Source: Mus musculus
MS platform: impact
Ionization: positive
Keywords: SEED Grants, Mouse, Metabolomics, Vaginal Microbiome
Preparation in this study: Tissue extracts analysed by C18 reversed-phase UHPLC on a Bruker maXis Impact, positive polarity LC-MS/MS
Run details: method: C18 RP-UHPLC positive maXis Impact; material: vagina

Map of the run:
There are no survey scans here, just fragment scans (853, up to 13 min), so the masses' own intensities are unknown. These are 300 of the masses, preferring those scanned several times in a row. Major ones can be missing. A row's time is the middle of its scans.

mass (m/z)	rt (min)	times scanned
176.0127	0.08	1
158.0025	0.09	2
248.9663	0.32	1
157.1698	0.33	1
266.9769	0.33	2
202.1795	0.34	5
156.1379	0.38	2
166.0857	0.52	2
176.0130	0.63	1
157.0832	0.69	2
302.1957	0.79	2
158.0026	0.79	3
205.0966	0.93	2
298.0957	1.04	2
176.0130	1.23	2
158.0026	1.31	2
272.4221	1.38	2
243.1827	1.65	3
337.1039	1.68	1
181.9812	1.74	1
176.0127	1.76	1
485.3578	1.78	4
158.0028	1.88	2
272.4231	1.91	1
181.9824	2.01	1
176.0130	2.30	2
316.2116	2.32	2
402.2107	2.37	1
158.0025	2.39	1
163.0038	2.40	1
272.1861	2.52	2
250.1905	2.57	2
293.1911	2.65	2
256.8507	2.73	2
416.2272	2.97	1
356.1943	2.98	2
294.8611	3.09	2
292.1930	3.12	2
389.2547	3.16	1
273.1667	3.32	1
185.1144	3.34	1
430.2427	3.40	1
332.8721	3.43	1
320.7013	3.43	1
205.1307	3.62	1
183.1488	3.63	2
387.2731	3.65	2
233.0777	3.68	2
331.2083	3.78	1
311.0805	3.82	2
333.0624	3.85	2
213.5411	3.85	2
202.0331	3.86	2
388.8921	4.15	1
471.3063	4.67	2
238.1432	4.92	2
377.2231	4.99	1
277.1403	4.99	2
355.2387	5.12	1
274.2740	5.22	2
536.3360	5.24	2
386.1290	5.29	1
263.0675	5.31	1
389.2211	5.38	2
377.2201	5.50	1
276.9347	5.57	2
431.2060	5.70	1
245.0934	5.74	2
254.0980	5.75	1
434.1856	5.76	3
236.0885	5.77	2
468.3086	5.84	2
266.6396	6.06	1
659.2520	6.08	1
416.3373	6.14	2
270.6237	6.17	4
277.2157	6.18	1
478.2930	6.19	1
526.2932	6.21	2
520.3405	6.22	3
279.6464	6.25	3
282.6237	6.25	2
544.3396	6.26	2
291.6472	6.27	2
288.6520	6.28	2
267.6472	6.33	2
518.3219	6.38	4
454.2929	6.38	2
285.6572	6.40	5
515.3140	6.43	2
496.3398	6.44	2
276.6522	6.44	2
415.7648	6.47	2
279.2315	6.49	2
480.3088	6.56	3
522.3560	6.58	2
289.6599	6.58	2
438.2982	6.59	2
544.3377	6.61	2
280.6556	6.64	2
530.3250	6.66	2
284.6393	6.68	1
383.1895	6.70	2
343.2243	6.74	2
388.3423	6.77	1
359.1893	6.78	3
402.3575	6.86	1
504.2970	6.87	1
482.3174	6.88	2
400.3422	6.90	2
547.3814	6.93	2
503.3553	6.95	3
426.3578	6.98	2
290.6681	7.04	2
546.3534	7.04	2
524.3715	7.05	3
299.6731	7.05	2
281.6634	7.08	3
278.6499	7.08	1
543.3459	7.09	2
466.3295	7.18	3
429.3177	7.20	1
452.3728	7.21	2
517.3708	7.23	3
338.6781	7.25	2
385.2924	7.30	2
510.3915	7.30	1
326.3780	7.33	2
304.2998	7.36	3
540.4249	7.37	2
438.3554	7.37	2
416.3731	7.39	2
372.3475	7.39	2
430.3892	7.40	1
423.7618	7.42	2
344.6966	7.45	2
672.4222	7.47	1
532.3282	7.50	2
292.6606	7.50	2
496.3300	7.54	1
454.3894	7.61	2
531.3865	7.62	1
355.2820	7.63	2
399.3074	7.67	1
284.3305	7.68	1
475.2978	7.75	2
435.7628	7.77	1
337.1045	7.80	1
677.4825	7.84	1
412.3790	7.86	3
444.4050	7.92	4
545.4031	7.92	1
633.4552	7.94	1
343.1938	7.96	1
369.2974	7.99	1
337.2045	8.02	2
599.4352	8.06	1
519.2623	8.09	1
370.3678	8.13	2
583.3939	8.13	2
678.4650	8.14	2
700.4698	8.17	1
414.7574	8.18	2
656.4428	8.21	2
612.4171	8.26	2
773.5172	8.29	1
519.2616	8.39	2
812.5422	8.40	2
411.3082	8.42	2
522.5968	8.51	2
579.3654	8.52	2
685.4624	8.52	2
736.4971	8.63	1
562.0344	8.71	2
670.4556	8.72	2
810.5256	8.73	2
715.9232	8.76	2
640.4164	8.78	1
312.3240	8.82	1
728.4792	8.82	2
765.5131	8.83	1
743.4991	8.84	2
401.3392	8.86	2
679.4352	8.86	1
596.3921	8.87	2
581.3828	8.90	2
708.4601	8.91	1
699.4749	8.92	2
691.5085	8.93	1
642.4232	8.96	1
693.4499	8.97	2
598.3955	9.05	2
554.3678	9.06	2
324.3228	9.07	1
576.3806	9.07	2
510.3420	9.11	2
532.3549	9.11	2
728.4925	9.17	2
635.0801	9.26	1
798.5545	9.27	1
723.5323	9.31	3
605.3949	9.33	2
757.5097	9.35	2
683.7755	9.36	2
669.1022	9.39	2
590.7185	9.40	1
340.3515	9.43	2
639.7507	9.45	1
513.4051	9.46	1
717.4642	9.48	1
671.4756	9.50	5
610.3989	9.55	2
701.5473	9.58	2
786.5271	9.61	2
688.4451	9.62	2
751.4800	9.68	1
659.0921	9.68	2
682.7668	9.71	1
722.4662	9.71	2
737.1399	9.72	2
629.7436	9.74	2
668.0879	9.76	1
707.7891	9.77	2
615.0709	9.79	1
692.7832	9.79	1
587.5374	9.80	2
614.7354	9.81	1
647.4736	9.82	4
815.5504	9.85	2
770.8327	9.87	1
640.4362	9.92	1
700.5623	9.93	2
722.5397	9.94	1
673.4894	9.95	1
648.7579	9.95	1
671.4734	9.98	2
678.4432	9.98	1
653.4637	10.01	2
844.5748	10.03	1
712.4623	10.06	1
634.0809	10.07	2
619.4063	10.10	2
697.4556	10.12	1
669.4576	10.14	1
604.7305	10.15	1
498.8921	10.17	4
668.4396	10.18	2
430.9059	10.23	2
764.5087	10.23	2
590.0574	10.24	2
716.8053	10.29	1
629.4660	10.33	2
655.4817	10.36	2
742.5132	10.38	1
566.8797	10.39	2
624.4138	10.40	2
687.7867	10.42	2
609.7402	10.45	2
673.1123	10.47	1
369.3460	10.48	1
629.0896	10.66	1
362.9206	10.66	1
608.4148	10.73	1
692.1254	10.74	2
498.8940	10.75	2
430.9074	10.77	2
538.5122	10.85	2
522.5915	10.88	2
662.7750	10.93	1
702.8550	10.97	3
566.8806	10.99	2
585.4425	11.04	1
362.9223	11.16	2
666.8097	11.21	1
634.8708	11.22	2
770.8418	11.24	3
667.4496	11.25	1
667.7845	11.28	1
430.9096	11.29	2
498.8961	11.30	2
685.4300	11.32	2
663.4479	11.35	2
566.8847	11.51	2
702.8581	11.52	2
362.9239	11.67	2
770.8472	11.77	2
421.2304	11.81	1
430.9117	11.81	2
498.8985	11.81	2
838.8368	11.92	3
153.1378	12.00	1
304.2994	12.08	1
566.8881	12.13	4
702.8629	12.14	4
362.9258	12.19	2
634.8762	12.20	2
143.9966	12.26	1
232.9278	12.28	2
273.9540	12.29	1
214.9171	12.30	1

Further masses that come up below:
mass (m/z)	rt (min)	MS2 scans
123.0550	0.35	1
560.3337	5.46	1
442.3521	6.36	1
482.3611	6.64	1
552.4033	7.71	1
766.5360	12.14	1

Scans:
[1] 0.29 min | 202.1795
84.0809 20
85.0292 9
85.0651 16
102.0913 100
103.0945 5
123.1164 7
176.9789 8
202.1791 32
Putatively 4-Hydroxy-1-(2-hydroxyethyl)-2,2,6,6-tetramethylpiperidine (C11H23NO2, [M+H]+): OCCN1C(C)(C)CC(O)CC1(C)C.
Peak formulas, by exact mass: 84.0809 C5H10N+ tetrahydropyridinium (piperidine type) | 85.0651 C5H9O+ | 102.0913 C5H12NO+ | 123.1164 C9H15+ | 202.1791 C11H24NO2+ precursor

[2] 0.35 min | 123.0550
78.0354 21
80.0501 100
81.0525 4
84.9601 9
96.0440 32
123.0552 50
Likely Nicotinamide, NC(=O)c1cccnc1 (C6H6N2O, [M+H]+). Estimated probability 0.90.
Structure candidates for C6H6N2O [M+H]+, most likely first: 0.90 Nicotinamide, NC(=O)c1cccnc1 | 0.10 not listed
Peak formulas, by exact mass: 80.0501 C5H6N+ loss of HNCO | 96.0440 C5H6NO+ loss of HCN | 123.0552 C6H7N2O+ precursor

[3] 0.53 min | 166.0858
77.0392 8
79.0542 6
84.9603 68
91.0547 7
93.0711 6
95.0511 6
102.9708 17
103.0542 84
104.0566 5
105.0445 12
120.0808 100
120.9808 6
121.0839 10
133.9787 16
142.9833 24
Phenylalanine, NC(Cc1ccccc1)C(=O)O; C9H11NO2, [M+H]+. No standard was run. Estimated probability 0.91.
Structure candidates for C9H11NO2 [M+H]+, most likely first: 0.91 Phenylalanine, NC(Cc1ccccc1)C(=O)O | 0.09 not listed
Peak formulas, by exact mass: 77.0392 C6H5+ phenyl | 79.0542 C6H7+ from *c1ccccc1 | 91.0547 C7H7+ benzyl/tropylium | 103.0542 C8H7+ loss of CH5NO2 | 120.0808 C8H10N+ phenylalanine immonium

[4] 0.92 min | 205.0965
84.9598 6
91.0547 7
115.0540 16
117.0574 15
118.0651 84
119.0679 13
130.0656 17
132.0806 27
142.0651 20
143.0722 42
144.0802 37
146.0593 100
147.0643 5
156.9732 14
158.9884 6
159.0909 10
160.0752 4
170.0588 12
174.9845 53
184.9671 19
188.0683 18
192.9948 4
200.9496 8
[M+H]+ of C11H12N2O2; best candidate, uncertain: Tryptophan, NC(Cc1c[nH]c2ccccc12)C(=O)O. Estimated probability 0.69.
Structure candidates for C11H12N2O2 [M+H]+, most likely first: 0.69 Tryptophan, NC(Cc1c[nH]c2ccccc12)C(=O)O | 0.31 not listed
Peak formulas, by exact mass: 91.0547 C7H7+ | 115.0540 C9H7+ loss of C2H6N2O2 | 117.0574 C8H7N+• | 118.0651 C8H8N+ loss of C3H5NO2 | 130.0656 C9H8N+ loss of C2H5NO2 | 132.0806 C9H10N+ loss of C2H3NO2 | 142.0651 C10H8N+ loss of CH5NO2 | 143.0722 C10H9N+• | 144.0802 C10H10N+ loss of CH3NO2 | 146.0593 C9H8NO+ loss of C2H5NO | 159.0909 C10H11N2+ loss of CH2O2 | 160.0752 C10H10NO+ loss of CH3NO

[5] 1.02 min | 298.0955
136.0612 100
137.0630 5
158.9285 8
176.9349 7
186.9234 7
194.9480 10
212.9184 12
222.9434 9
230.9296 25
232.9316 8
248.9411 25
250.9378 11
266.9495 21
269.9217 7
Likely 5'-methylthioadenosine, CSCC1OC(n2cnc3c(N)ncnc32)C(O)C1O (C11H15N5O3S, [M+H]+). Some main peaks are unassigned, so the spectrum may be mixed.

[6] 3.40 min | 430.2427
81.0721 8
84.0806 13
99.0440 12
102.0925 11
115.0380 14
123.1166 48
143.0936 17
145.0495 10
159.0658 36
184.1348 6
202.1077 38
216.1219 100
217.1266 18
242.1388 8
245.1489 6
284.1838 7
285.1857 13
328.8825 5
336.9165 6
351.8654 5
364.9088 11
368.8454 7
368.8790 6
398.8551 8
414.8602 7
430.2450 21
Likely COC(=O)CCC(=O)OCCN1C(C)(C)CC(OC(=O)CCC(=O)OC)CC1(C)C (C21H35NO8, [M+H]+). Estimated probability 0.74.
Structure candidates for C21H35NO8 [M+H]+, most likely first: 0.74 COC(=O)CCC(=O)OCCN1C(C)(C)CC(OC(=O)CCC(=O)OC)CC1(C)C | 0.26 not listed
Peak formulas, by exact mass: 84.0806 C5H10N+ tetrahydropyridinium (piperidine type) | 99.0440 C5H7O2+ | 115.0380 C5H7O3+ from *C(=O)CCC(=O)OC | 123.1166 C9H15+ | 145.0495 C6H9O4+ from *COC(=O)CCC(=O)OC | 159.0658 C7H11O4+ from *CCOC(=O)CCC(=O)OC | 202.1077 C9H16NO4+ | 216.1219 C10H18NO4+ | 242.1388 C12H20NO4+ | 430.2450 C21H36NO8+ precursor

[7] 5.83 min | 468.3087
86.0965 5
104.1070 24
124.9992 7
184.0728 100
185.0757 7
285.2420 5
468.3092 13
lysophosphatidylcholine; LPC 14:0; C22H46NO7P; [M+H]+.
Peak formulas, by exact mass: 86.0965 C5H12N+ | 104.1070 C5H14NO+ | 124.9992 C2H6O4P+ | 184.0728 C5H15NO4P+ | 285.2420 C17H33O3+ | 468.3092 C22H47NO7P+ precursor

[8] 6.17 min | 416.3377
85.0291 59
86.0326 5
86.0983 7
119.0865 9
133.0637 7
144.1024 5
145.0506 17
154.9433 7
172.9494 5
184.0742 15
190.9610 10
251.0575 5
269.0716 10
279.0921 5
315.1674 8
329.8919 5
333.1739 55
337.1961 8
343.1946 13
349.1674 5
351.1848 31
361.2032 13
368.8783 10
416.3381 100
Level 3: CAR 16:0;O | C23H45NO5 | [M+H]+.
Peak formulas, by exact mass: 85.0291 C4H5O2+ | 144.1024 C7H14NO2+ | 416.3381 C23H46NO5+ precursor

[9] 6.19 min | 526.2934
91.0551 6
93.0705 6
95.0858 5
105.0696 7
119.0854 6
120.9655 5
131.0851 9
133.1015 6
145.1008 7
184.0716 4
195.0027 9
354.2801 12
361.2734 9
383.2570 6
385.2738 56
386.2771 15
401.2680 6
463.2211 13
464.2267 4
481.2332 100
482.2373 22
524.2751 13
lysophosphatidylethanolamine; LPE 22:6; C27H44NO7P; [M+H]+.
Peak formulas, by exact mass: 91.0551 C7H7+ | 93.0705 C7H9+ | 95.0858 C7H11+ | 105.0696 C8H9+ | 119.0854 C9H11+ | 131.0851 C10H11+ | 133.1015 C10H13+ | 145.1008 C11H13+ | 354.2801 C24H36NO+ | 361.2734 C23H37O3+ | 383.2570 C25H35O3+ | 385.2738 C25H37O3+ | 401.2680 C25H37O4+ | 481.2332 C25H38O7P+ loss of C2H7N

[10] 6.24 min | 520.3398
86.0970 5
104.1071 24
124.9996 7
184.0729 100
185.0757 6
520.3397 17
Lipid: LPC 18:2 (C26H50NO7P, [M+H]+).
Peak formulas, by exact mass: 86.0970 C5H12N+ | 104.1071 C5H14NO+ | 124.9996 C2H6O4P+ | 184.0729 C5H15NO4P+ | 520.3397 C26H51NO7P+ precursor

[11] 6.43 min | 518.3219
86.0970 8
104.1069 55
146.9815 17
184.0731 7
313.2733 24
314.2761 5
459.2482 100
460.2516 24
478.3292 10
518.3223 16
C24H50NO7P, [M+Na]+: LPC 16:0 or an isomer (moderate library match).
Peak formulas, by exact mass: 86.0970 C5H12N+ | 104.1069 C5H14NO+ | 146.9815 C2H5NaO4P+ | 313.2733 C19H37O3+ | 459.2482 C21H41NaO7P+ loss of C3H9N

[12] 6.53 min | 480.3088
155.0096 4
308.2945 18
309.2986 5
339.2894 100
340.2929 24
[M+H]+ of LPE 18:1, C23H46NO7P (rule-based lipid annotation).
Peak formulas, by exact mass: 155.0096 C3H8O5P+ | 308.2945 C20H38NO+ | 339.2894 C21H39O3+

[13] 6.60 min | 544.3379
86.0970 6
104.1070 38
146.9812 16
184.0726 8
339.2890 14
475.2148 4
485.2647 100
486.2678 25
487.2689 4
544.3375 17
Level 3: C26H52NO7P | [M+Na]+ | LPC 18:1 or isomer.
Peak formulas, by exact mass: 86.0970 C5H12N+ | 104.1070 C5H14NO+ | 146.9812 C2H5NaO4P+ | 339.2890 C21H39O3+ | 485.2647 C23H43NaO7P+ loss of C3H9N | 544.3375 C26H52NNaO7P+ precursor

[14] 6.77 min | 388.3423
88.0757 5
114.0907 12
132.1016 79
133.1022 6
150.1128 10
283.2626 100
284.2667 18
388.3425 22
Tentatively 2-[bis(2-hydroxyethyl)amino]ethyl hexadecanoate, CCCCCCCCCCCCCCCC(=O)OCCN(CCO)CCO or a related isomer (C22H45NO4, [M+H]+). Estimated probability 0.50.
Structure candidates for C22H45NO4 [M+H]+, most likely first: 0.43 2-[bis(2-hydroxyethyl)amino]ethyl hexadecanoate, CCCCCCCCCCCCCCCC(=O)OCCN(CCO)CCO | 0.57 not listed
Peak formulas, by exact mass: 88.0757 C4H10NO+ | 114.0907 C6H12NO+ | 132.1016 C6H14NO2+ | 150.1128 C6H16NO3+ | 283.2626 C18H35O2+ | 388.3425 C22H46NO4+ precursor

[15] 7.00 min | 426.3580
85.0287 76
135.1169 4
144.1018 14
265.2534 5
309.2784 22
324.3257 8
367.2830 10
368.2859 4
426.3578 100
acylcarnitine; CAR 18:1; C25H47NO4; [M+H]+.
Peak formulas, by exact mass: 85.0287 C4H5O2+ | 135.1169 C10H15+ | 144.1018 C7H14NO2+ | 309.2784 C20H37O2+ | 324.3257 C21H42NO+ | 367.2830 C22H39O4+ loss of C3H9N | 426.3578 C25H48NO4+ precursor

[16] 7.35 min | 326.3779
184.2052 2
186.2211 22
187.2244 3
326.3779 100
Didecyl-dimethylammonium, CCCCCCCCCC[N+](C)(C)CCCCCCCCCC or a close isomer (C22H48N, [M]+). Estimated probability 0.96.
Peak formulas, by exact mass: 184.2052 C12H26N+ | 186.2211 C12H28N+ | 326.3779 C22H48N+ precursor

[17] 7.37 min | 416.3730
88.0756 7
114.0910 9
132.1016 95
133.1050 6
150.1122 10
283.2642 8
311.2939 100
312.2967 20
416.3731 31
Tentatively CCCCCCCCCCCCCCCCCC(=O)OCCN(CCO)CCO or a related isomer (C24H49NO4, [M+H]+). Estimated probability 0.63.
Peak formulas, by exact mass: 88.0756 C4H10NO+ | 114.0910 C6H12NO+ | 132.1016 C6H14NO2+ | 150.1122 C6H16NO3+ | 311.2939 C20H39O2+ | 416.3731 C24H50NO4+ precursor

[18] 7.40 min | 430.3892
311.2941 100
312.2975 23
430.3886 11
Tentatively bis(2-hydroxyethyl)-methyl-(2-octadecanoyloxyethyl)azanium, CCCCCCCCCCCCCCCCCC(=O)OCC[N+](C)(CCO)CCO or a related isomer (C25H52NO4, [M]+). Estimated probability 0.62.
Peak formulas, by exact mass: 311.2941 C20H39O2+ | 430.3886 C25H52NO4+ precursor

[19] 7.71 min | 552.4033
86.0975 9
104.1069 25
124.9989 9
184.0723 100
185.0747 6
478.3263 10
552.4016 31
Lipid: LPC 20:0 (C28H58NO7P, [M+H]+).
Peak formulas, by exact mass: 104.1069 C5H14NO+ | 124.9989 C2H6O4P+ | 184.0723 C5H15NO4P+ | 552.4016 C28H59NO7P+ precursor

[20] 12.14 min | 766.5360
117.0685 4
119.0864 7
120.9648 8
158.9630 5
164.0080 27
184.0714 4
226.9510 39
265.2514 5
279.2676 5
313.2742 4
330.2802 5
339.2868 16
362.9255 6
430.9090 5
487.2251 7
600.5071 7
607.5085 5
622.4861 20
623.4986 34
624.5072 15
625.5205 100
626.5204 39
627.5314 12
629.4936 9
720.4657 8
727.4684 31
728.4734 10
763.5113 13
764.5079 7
Fragments are those of a phosphatidylethanolamine. Mass fits PE 38:5, C43H76NO8P, as [M+H]+.
Peak formulas, by exact mass: 119.0864 C9H11+ | 265.2514 C18H33O+ | 279.2676 C19H35O+ | 313.2742 C19H37O3+ | 607.5085 C41H67O3+ | 623.4986 C34H72O7P+ | 625.5205 C41H69O4+

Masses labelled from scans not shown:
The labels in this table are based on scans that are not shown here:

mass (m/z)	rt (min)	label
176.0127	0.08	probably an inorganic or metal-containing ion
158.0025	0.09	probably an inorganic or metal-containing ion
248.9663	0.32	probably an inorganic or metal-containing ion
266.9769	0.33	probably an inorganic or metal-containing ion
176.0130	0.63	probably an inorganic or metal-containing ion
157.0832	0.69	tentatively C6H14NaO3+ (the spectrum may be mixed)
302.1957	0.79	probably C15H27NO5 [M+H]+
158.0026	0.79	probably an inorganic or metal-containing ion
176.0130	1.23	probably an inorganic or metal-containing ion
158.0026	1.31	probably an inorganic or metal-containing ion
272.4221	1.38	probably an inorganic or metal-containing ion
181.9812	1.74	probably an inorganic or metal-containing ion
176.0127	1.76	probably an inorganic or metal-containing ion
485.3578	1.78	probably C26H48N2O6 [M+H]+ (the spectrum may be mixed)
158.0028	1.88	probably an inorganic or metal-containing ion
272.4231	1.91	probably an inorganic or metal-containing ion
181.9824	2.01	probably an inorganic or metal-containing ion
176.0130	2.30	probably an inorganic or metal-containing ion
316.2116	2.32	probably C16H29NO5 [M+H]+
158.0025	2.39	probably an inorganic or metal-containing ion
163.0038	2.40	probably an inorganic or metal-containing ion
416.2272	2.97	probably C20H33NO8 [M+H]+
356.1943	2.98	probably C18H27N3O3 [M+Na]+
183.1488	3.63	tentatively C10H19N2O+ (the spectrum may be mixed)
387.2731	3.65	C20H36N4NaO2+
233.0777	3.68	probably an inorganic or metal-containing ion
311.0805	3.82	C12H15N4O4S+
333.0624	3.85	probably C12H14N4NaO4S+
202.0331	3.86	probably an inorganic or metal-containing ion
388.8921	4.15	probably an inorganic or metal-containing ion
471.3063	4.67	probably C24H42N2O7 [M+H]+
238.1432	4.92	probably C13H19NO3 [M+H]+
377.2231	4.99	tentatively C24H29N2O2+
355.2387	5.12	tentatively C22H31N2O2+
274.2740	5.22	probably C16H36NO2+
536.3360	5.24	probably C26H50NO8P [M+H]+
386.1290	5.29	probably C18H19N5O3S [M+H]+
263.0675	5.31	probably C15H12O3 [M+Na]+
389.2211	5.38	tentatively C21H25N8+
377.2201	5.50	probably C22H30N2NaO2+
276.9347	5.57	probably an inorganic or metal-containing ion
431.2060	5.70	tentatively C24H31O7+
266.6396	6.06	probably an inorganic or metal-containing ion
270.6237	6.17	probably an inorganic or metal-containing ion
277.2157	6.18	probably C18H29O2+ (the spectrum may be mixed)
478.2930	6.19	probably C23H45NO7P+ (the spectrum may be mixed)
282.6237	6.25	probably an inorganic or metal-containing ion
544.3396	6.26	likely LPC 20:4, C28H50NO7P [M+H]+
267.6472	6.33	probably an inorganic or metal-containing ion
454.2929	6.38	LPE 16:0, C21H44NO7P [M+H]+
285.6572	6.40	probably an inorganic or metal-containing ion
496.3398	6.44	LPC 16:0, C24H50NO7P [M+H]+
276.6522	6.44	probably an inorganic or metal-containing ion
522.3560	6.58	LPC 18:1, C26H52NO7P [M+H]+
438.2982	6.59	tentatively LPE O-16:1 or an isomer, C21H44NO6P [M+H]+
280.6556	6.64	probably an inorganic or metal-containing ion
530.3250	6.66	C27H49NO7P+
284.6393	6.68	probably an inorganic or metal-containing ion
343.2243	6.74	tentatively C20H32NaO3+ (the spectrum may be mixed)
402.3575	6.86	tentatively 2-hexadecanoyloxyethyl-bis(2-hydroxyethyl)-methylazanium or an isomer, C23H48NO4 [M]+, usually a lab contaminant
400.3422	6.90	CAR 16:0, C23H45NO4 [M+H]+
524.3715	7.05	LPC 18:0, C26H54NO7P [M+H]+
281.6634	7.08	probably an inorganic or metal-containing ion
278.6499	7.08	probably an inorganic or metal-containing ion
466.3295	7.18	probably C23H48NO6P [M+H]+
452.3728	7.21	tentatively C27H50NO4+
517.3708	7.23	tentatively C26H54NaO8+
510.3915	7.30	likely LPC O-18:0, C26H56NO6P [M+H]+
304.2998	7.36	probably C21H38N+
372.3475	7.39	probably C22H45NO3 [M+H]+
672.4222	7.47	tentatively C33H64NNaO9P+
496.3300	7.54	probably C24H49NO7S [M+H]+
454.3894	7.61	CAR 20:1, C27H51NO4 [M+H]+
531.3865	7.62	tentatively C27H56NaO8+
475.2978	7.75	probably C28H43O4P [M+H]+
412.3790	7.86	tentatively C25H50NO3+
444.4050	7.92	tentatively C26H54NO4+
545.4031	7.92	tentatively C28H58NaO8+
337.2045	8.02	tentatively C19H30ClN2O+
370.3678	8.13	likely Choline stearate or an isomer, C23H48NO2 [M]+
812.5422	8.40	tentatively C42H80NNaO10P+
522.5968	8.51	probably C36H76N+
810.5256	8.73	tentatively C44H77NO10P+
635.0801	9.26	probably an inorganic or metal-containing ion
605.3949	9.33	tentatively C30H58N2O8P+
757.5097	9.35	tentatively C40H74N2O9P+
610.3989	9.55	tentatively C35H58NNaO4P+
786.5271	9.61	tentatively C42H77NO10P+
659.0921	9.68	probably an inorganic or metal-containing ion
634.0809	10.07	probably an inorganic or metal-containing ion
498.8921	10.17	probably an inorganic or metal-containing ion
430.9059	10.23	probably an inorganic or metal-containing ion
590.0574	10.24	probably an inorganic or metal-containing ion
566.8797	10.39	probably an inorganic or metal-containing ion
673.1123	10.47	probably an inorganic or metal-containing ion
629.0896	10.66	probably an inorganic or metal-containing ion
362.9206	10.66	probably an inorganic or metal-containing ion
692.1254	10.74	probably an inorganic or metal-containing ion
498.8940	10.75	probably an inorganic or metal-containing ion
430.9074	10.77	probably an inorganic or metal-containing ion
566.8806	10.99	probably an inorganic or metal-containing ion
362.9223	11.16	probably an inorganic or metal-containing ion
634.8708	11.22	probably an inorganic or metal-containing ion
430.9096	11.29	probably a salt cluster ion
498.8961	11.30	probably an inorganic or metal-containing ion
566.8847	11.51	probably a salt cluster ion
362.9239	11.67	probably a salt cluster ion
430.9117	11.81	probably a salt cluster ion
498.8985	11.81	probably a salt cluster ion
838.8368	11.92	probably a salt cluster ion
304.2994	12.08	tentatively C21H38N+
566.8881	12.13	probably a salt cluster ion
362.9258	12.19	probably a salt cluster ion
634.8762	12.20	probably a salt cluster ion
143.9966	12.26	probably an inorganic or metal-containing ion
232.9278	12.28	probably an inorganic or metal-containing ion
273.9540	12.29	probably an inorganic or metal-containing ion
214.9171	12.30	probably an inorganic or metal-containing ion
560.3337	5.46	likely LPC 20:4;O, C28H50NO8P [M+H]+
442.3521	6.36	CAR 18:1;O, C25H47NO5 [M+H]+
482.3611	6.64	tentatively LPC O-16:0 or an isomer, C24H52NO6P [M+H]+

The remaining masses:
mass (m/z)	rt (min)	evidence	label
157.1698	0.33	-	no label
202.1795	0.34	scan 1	putatively 4-Hydroxy-1-(2-hydroxyethyl)-2,2,6,6-tetramethylpiperidine, C11H23NO2 [M+H]+, usually a lab contaminant
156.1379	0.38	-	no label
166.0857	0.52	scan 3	Phenylalanine, C9H11NO2 [M+H]+
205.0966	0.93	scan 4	tentatively Tryptophan, C11H12N2O2 [M+H]+
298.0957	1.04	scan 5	likely 5'-methylthioadenosine, C11H15N5O3S [M+H]+ (the spectrum may be mixed)
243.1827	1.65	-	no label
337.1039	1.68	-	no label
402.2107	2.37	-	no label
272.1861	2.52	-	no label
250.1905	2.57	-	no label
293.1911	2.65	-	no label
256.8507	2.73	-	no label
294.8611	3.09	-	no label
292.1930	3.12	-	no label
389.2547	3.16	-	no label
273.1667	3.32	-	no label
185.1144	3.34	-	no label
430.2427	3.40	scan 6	likely COC(=O)CCC(=O)OCCN1C(C)(C)CC(OC(=O)CCC(=O)OC)CC1(C)C, C21H35NO8 [M+H]+, usually a lab contaminant
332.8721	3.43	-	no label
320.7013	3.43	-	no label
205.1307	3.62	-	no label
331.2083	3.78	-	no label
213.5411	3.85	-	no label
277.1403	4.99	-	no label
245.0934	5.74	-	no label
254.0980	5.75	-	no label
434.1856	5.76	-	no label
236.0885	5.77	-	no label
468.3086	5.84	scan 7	LPC 14:0, C22H46NO7P [M+H]+
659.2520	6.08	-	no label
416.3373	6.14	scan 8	CAR 16:0;O, C23H45NO5 [M+H]+
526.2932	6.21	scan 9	LPE 22:6, C27H44NO7P [M+H]+
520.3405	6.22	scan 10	LPC 18:2, C26H50NO7P [M+H]+
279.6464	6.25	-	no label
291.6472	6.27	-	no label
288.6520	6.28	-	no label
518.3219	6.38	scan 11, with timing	probably [M+Na]+ of the molecule that gives 496.3398 (LPC 16:0)
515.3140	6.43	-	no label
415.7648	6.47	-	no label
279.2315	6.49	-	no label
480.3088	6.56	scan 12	LPE 18:1, C23H46NO7P [M+H]+
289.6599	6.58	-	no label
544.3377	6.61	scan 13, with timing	probably [M+Na]+ of the molecule that gives 522.3560 (LPC 18:1)
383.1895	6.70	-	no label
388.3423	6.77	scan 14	tentatively 2-[bis(2-hydroxyethyl)amino]ethyl hexadecanoate or an isomer, C22H45NO4 [M+H]+, usually a lab contaminant
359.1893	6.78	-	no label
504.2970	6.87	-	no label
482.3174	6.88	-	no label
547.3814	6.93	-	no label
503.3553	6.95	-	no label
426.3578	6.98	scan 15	CAR 18:1, C25H47NO4 [M+H]+
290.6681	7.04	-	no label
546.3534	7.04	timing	probably [M+Na]+ of the molecule that gives 524.3715 (LPC 18:0)
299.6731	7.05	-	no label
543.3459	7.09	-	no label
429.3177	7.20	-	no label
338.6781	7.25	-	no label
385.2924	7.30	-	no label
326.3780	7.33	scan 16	Didecyl-dimethylammonium or an isomer, C22H48N [M]+, usually a lab contaminant
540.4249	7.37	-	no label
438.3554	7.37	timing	probably [M+Na]+ of the molecule that gives 416.3731 (tentatively CCCCCCCCCCCCCCCCCC(=O)OCCN(CCO)CCO or an isomer), usually a lab contaminant
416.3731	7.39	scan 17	tentatively CCCCCCCCCCCCCCCCCC(=O)OCCN(CCO)CCO or an isomer, C24H49NO4 [M+H]+, usually a lab contaminant
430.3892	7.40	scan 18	tentatively bis(2-hydroxyethyl)-methyl-(2-octadecanoyloxyethyl)azanium or an isomer, C25H52NO4 [M]+, usually a lab contaminant
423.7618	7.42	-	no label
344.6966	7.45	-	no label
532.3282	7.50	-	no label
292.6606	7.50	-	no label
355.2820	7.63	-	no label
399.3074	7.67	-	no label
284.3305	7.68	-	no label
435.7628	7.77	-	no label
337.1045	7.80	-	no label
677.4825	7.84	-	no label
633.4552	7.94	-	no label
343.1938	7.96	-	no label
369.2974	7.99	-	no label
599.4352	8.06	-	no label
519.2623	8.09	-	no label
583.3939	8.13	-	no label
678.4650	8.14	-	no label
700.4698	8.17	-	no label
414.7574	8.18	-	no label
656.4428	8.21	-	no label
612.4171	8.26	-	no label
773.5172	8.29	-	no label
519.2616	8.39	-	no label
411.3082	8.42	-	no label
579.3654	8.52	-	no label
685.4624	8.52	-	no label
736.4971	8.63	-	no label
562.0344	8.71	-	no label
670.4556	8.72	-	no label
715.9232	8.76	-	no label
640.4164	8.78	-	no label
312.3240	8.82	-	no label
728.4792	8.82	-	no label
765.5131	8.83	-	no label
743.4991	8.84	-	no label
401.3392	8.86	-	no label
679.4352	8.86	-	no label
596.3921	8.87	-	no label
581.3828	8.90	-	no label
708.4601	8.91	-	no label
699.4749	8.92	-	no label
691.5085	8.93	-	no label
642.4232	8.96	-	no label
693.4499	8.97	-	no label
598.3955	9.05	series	probably an ethoxylated polymer, in a series with steps of C2H4O
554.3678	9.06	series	probably an ethoxylated polymer, in a series with steps of C2H4O
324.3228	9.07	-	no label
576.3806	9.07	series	probably an ethoxylated polymer, in a series with steps of C2H4O
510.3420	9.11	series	probably an ethoxylated polymer, in a series with steps of C2H4O
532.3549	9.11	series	probably an ethoxylated polymer, in a series with steps of C2H4O
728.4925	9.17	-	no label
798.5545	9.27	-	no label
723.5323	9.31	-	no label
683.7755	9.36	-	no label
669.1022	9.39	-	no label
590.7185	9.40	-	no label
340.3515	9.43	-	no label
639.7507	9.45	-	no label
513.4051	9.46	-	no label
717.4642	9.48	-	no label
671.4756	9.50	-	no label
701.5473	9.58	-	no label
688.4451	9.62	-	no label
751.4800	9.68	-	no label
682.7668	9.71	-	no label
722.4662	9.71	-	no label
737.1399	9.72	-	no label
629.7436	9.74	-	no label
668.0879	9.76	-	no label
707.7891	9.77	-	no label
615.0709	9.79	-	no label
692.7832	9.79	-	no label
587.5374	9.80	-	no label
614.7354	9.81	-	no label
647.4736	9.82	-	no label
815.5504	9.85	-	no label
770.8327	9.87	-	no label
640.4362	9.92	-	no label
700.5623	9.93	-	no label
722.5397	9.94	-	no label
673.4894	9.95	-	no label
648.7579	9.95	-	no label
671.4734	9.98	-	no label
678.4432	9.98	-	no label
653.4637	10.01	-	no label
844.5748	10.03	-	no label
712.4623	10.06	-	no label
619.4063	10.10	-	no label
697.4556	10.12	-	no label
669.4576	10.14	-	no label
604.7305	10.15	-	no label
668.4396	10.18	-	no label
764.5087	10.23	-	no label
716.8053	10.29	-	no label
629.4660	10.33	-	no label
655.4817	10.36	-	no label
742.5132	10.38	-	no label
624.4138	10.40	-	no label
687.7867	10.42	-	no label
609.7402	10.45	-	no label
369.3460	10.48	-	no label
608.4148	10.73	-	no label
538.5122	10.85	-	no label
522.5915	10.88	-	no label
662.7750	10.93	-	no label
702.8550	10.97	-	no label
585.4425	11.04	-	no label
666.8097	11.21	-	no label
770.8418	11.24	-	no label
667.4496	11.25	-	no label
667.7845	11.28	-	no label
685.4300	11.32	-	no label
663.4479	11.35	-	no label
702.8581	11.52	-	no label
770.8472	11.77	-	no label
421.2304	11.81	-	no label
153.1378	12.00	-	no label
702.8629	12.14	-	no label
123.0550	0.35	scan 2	likely Nicotinamide, C6H6N2O [M+H]+
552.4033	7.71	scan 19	LPC 20:0, C28H58NO7P [M+H]+
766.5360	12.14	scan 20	PE 38:5, C43H76NO8P [M+H]+

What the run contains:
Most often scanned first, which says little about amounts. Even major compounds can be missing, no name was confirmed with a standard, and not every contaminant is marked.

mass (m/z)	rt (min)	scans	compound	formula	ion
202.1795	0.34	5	putatively 4-Hydroxy-1-(2-hydroxyethyl)-2,2,6,6-tetramethylpiperidine, usually a lab contaminant	C11H23NO2	[M+H]+
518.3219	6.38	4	LPC 16:0	C24H50NO7P	probably [M+Na]+
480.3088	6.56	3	LPE 18:1	C23H46NO7P	[M+H]+
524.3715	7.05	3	LPC 18:0	C26H54NO7P	[M+H]+
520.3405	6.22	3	LPC 18:2	C26H50NO7P	[M+H]+
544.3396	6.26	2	likely LPC 20:4	C28H50NO7P	[M+H]+
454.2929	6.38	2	LPE 16:0	C21H44NO7P	[M+H]+
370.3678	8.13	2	likely Choline stearate or an isomer	C23H48NO2	[M]+
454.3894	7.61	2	CAR 20:1	C27H51NO4	[M+H]+
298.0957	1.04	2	likely 5'-methylthioadenosine (the spectrum may be mixed)	C11H15N5O3S	[M+H]+
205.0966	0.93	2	tentatively Tryptophan	C11H12N2O2	[M+H]+
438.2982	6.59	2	tentatively LPE O-16:1 or an isomer	C21H44NO6P	[M+H]+
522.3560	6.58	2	LPC 18:1	C26H52NO7P	[M+H]+
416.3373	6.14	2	CAR 16:0;O	C23H45NO5	[M+H]+
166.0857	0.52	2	Phenylalanine	C9H11NO2	[M+H]+
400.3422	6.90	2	CAR 16:0	C23H45NO4	[M+H]+
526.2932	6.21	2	LPE 22:6	C27H44NO7P	[M+H]+
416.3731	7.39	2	tentatively CCCCCCCCCCCCCCCCCC(=O)OCCN(CCO)CCO or an isomer, usually a lab contaminant	C24H49NO4	[M+H]+
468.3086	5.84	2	LPC 14:0	C22H46NO7P	[M+H]+
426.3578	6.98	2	CAR 18:1	C25H47NO4	[M+H]+
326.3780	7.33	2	Didecyl-dimethylammonium or an isomer, usually a lab contaminant	C22H48N	[M]+
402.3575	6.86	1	tentatively 2-hexadecanoyloxyethyl-bis(2-hydroxyethyl)-methylazanium or an isomer, usually a lab contaminant	C23H48NO4	[M]+
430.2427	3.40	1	likely COC(=O)CCC(=O)OCCN1C(C)(C)CC(OC(=O)CCC(=O)OC)CC1(C)C, usually a lab contaminant	C21H35NO8	[M+H]+
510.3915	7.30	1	likely LPC O-18:0	C26H56NO6P	[M+H]+
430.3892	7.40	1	tentatively bis(2-hydroxyethyl)-methyl-(2-octadecanoyloxyethyl)azanium or an isomer, usually a lab contaminant	C25H52NO4	[M]+
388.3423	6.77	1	tentatively 2-[bis(2-hydroxyethyl)amino]ethyl hexadecanoate or an isomer, usually a lab contaminant	C22H45NO4	[M+H]+
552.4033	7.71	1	LPC 20:0	C28H58NO7P	[M+H]+
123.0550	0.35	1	likely Nicotinamide	C6H6N2O	[M+H]+
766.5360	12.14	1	PE 38:5	C43H76NO8P	[M+H]+
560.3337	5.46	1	likely LPC 20:4;O	C28H50NO8P	[M+H]+
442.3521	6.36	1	CAR 18:1;O	C25H47NO5	[M+H]+
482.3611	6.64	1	tentatively LPC O-16:0 or an isomer	C24H52NO6P	[M+H]+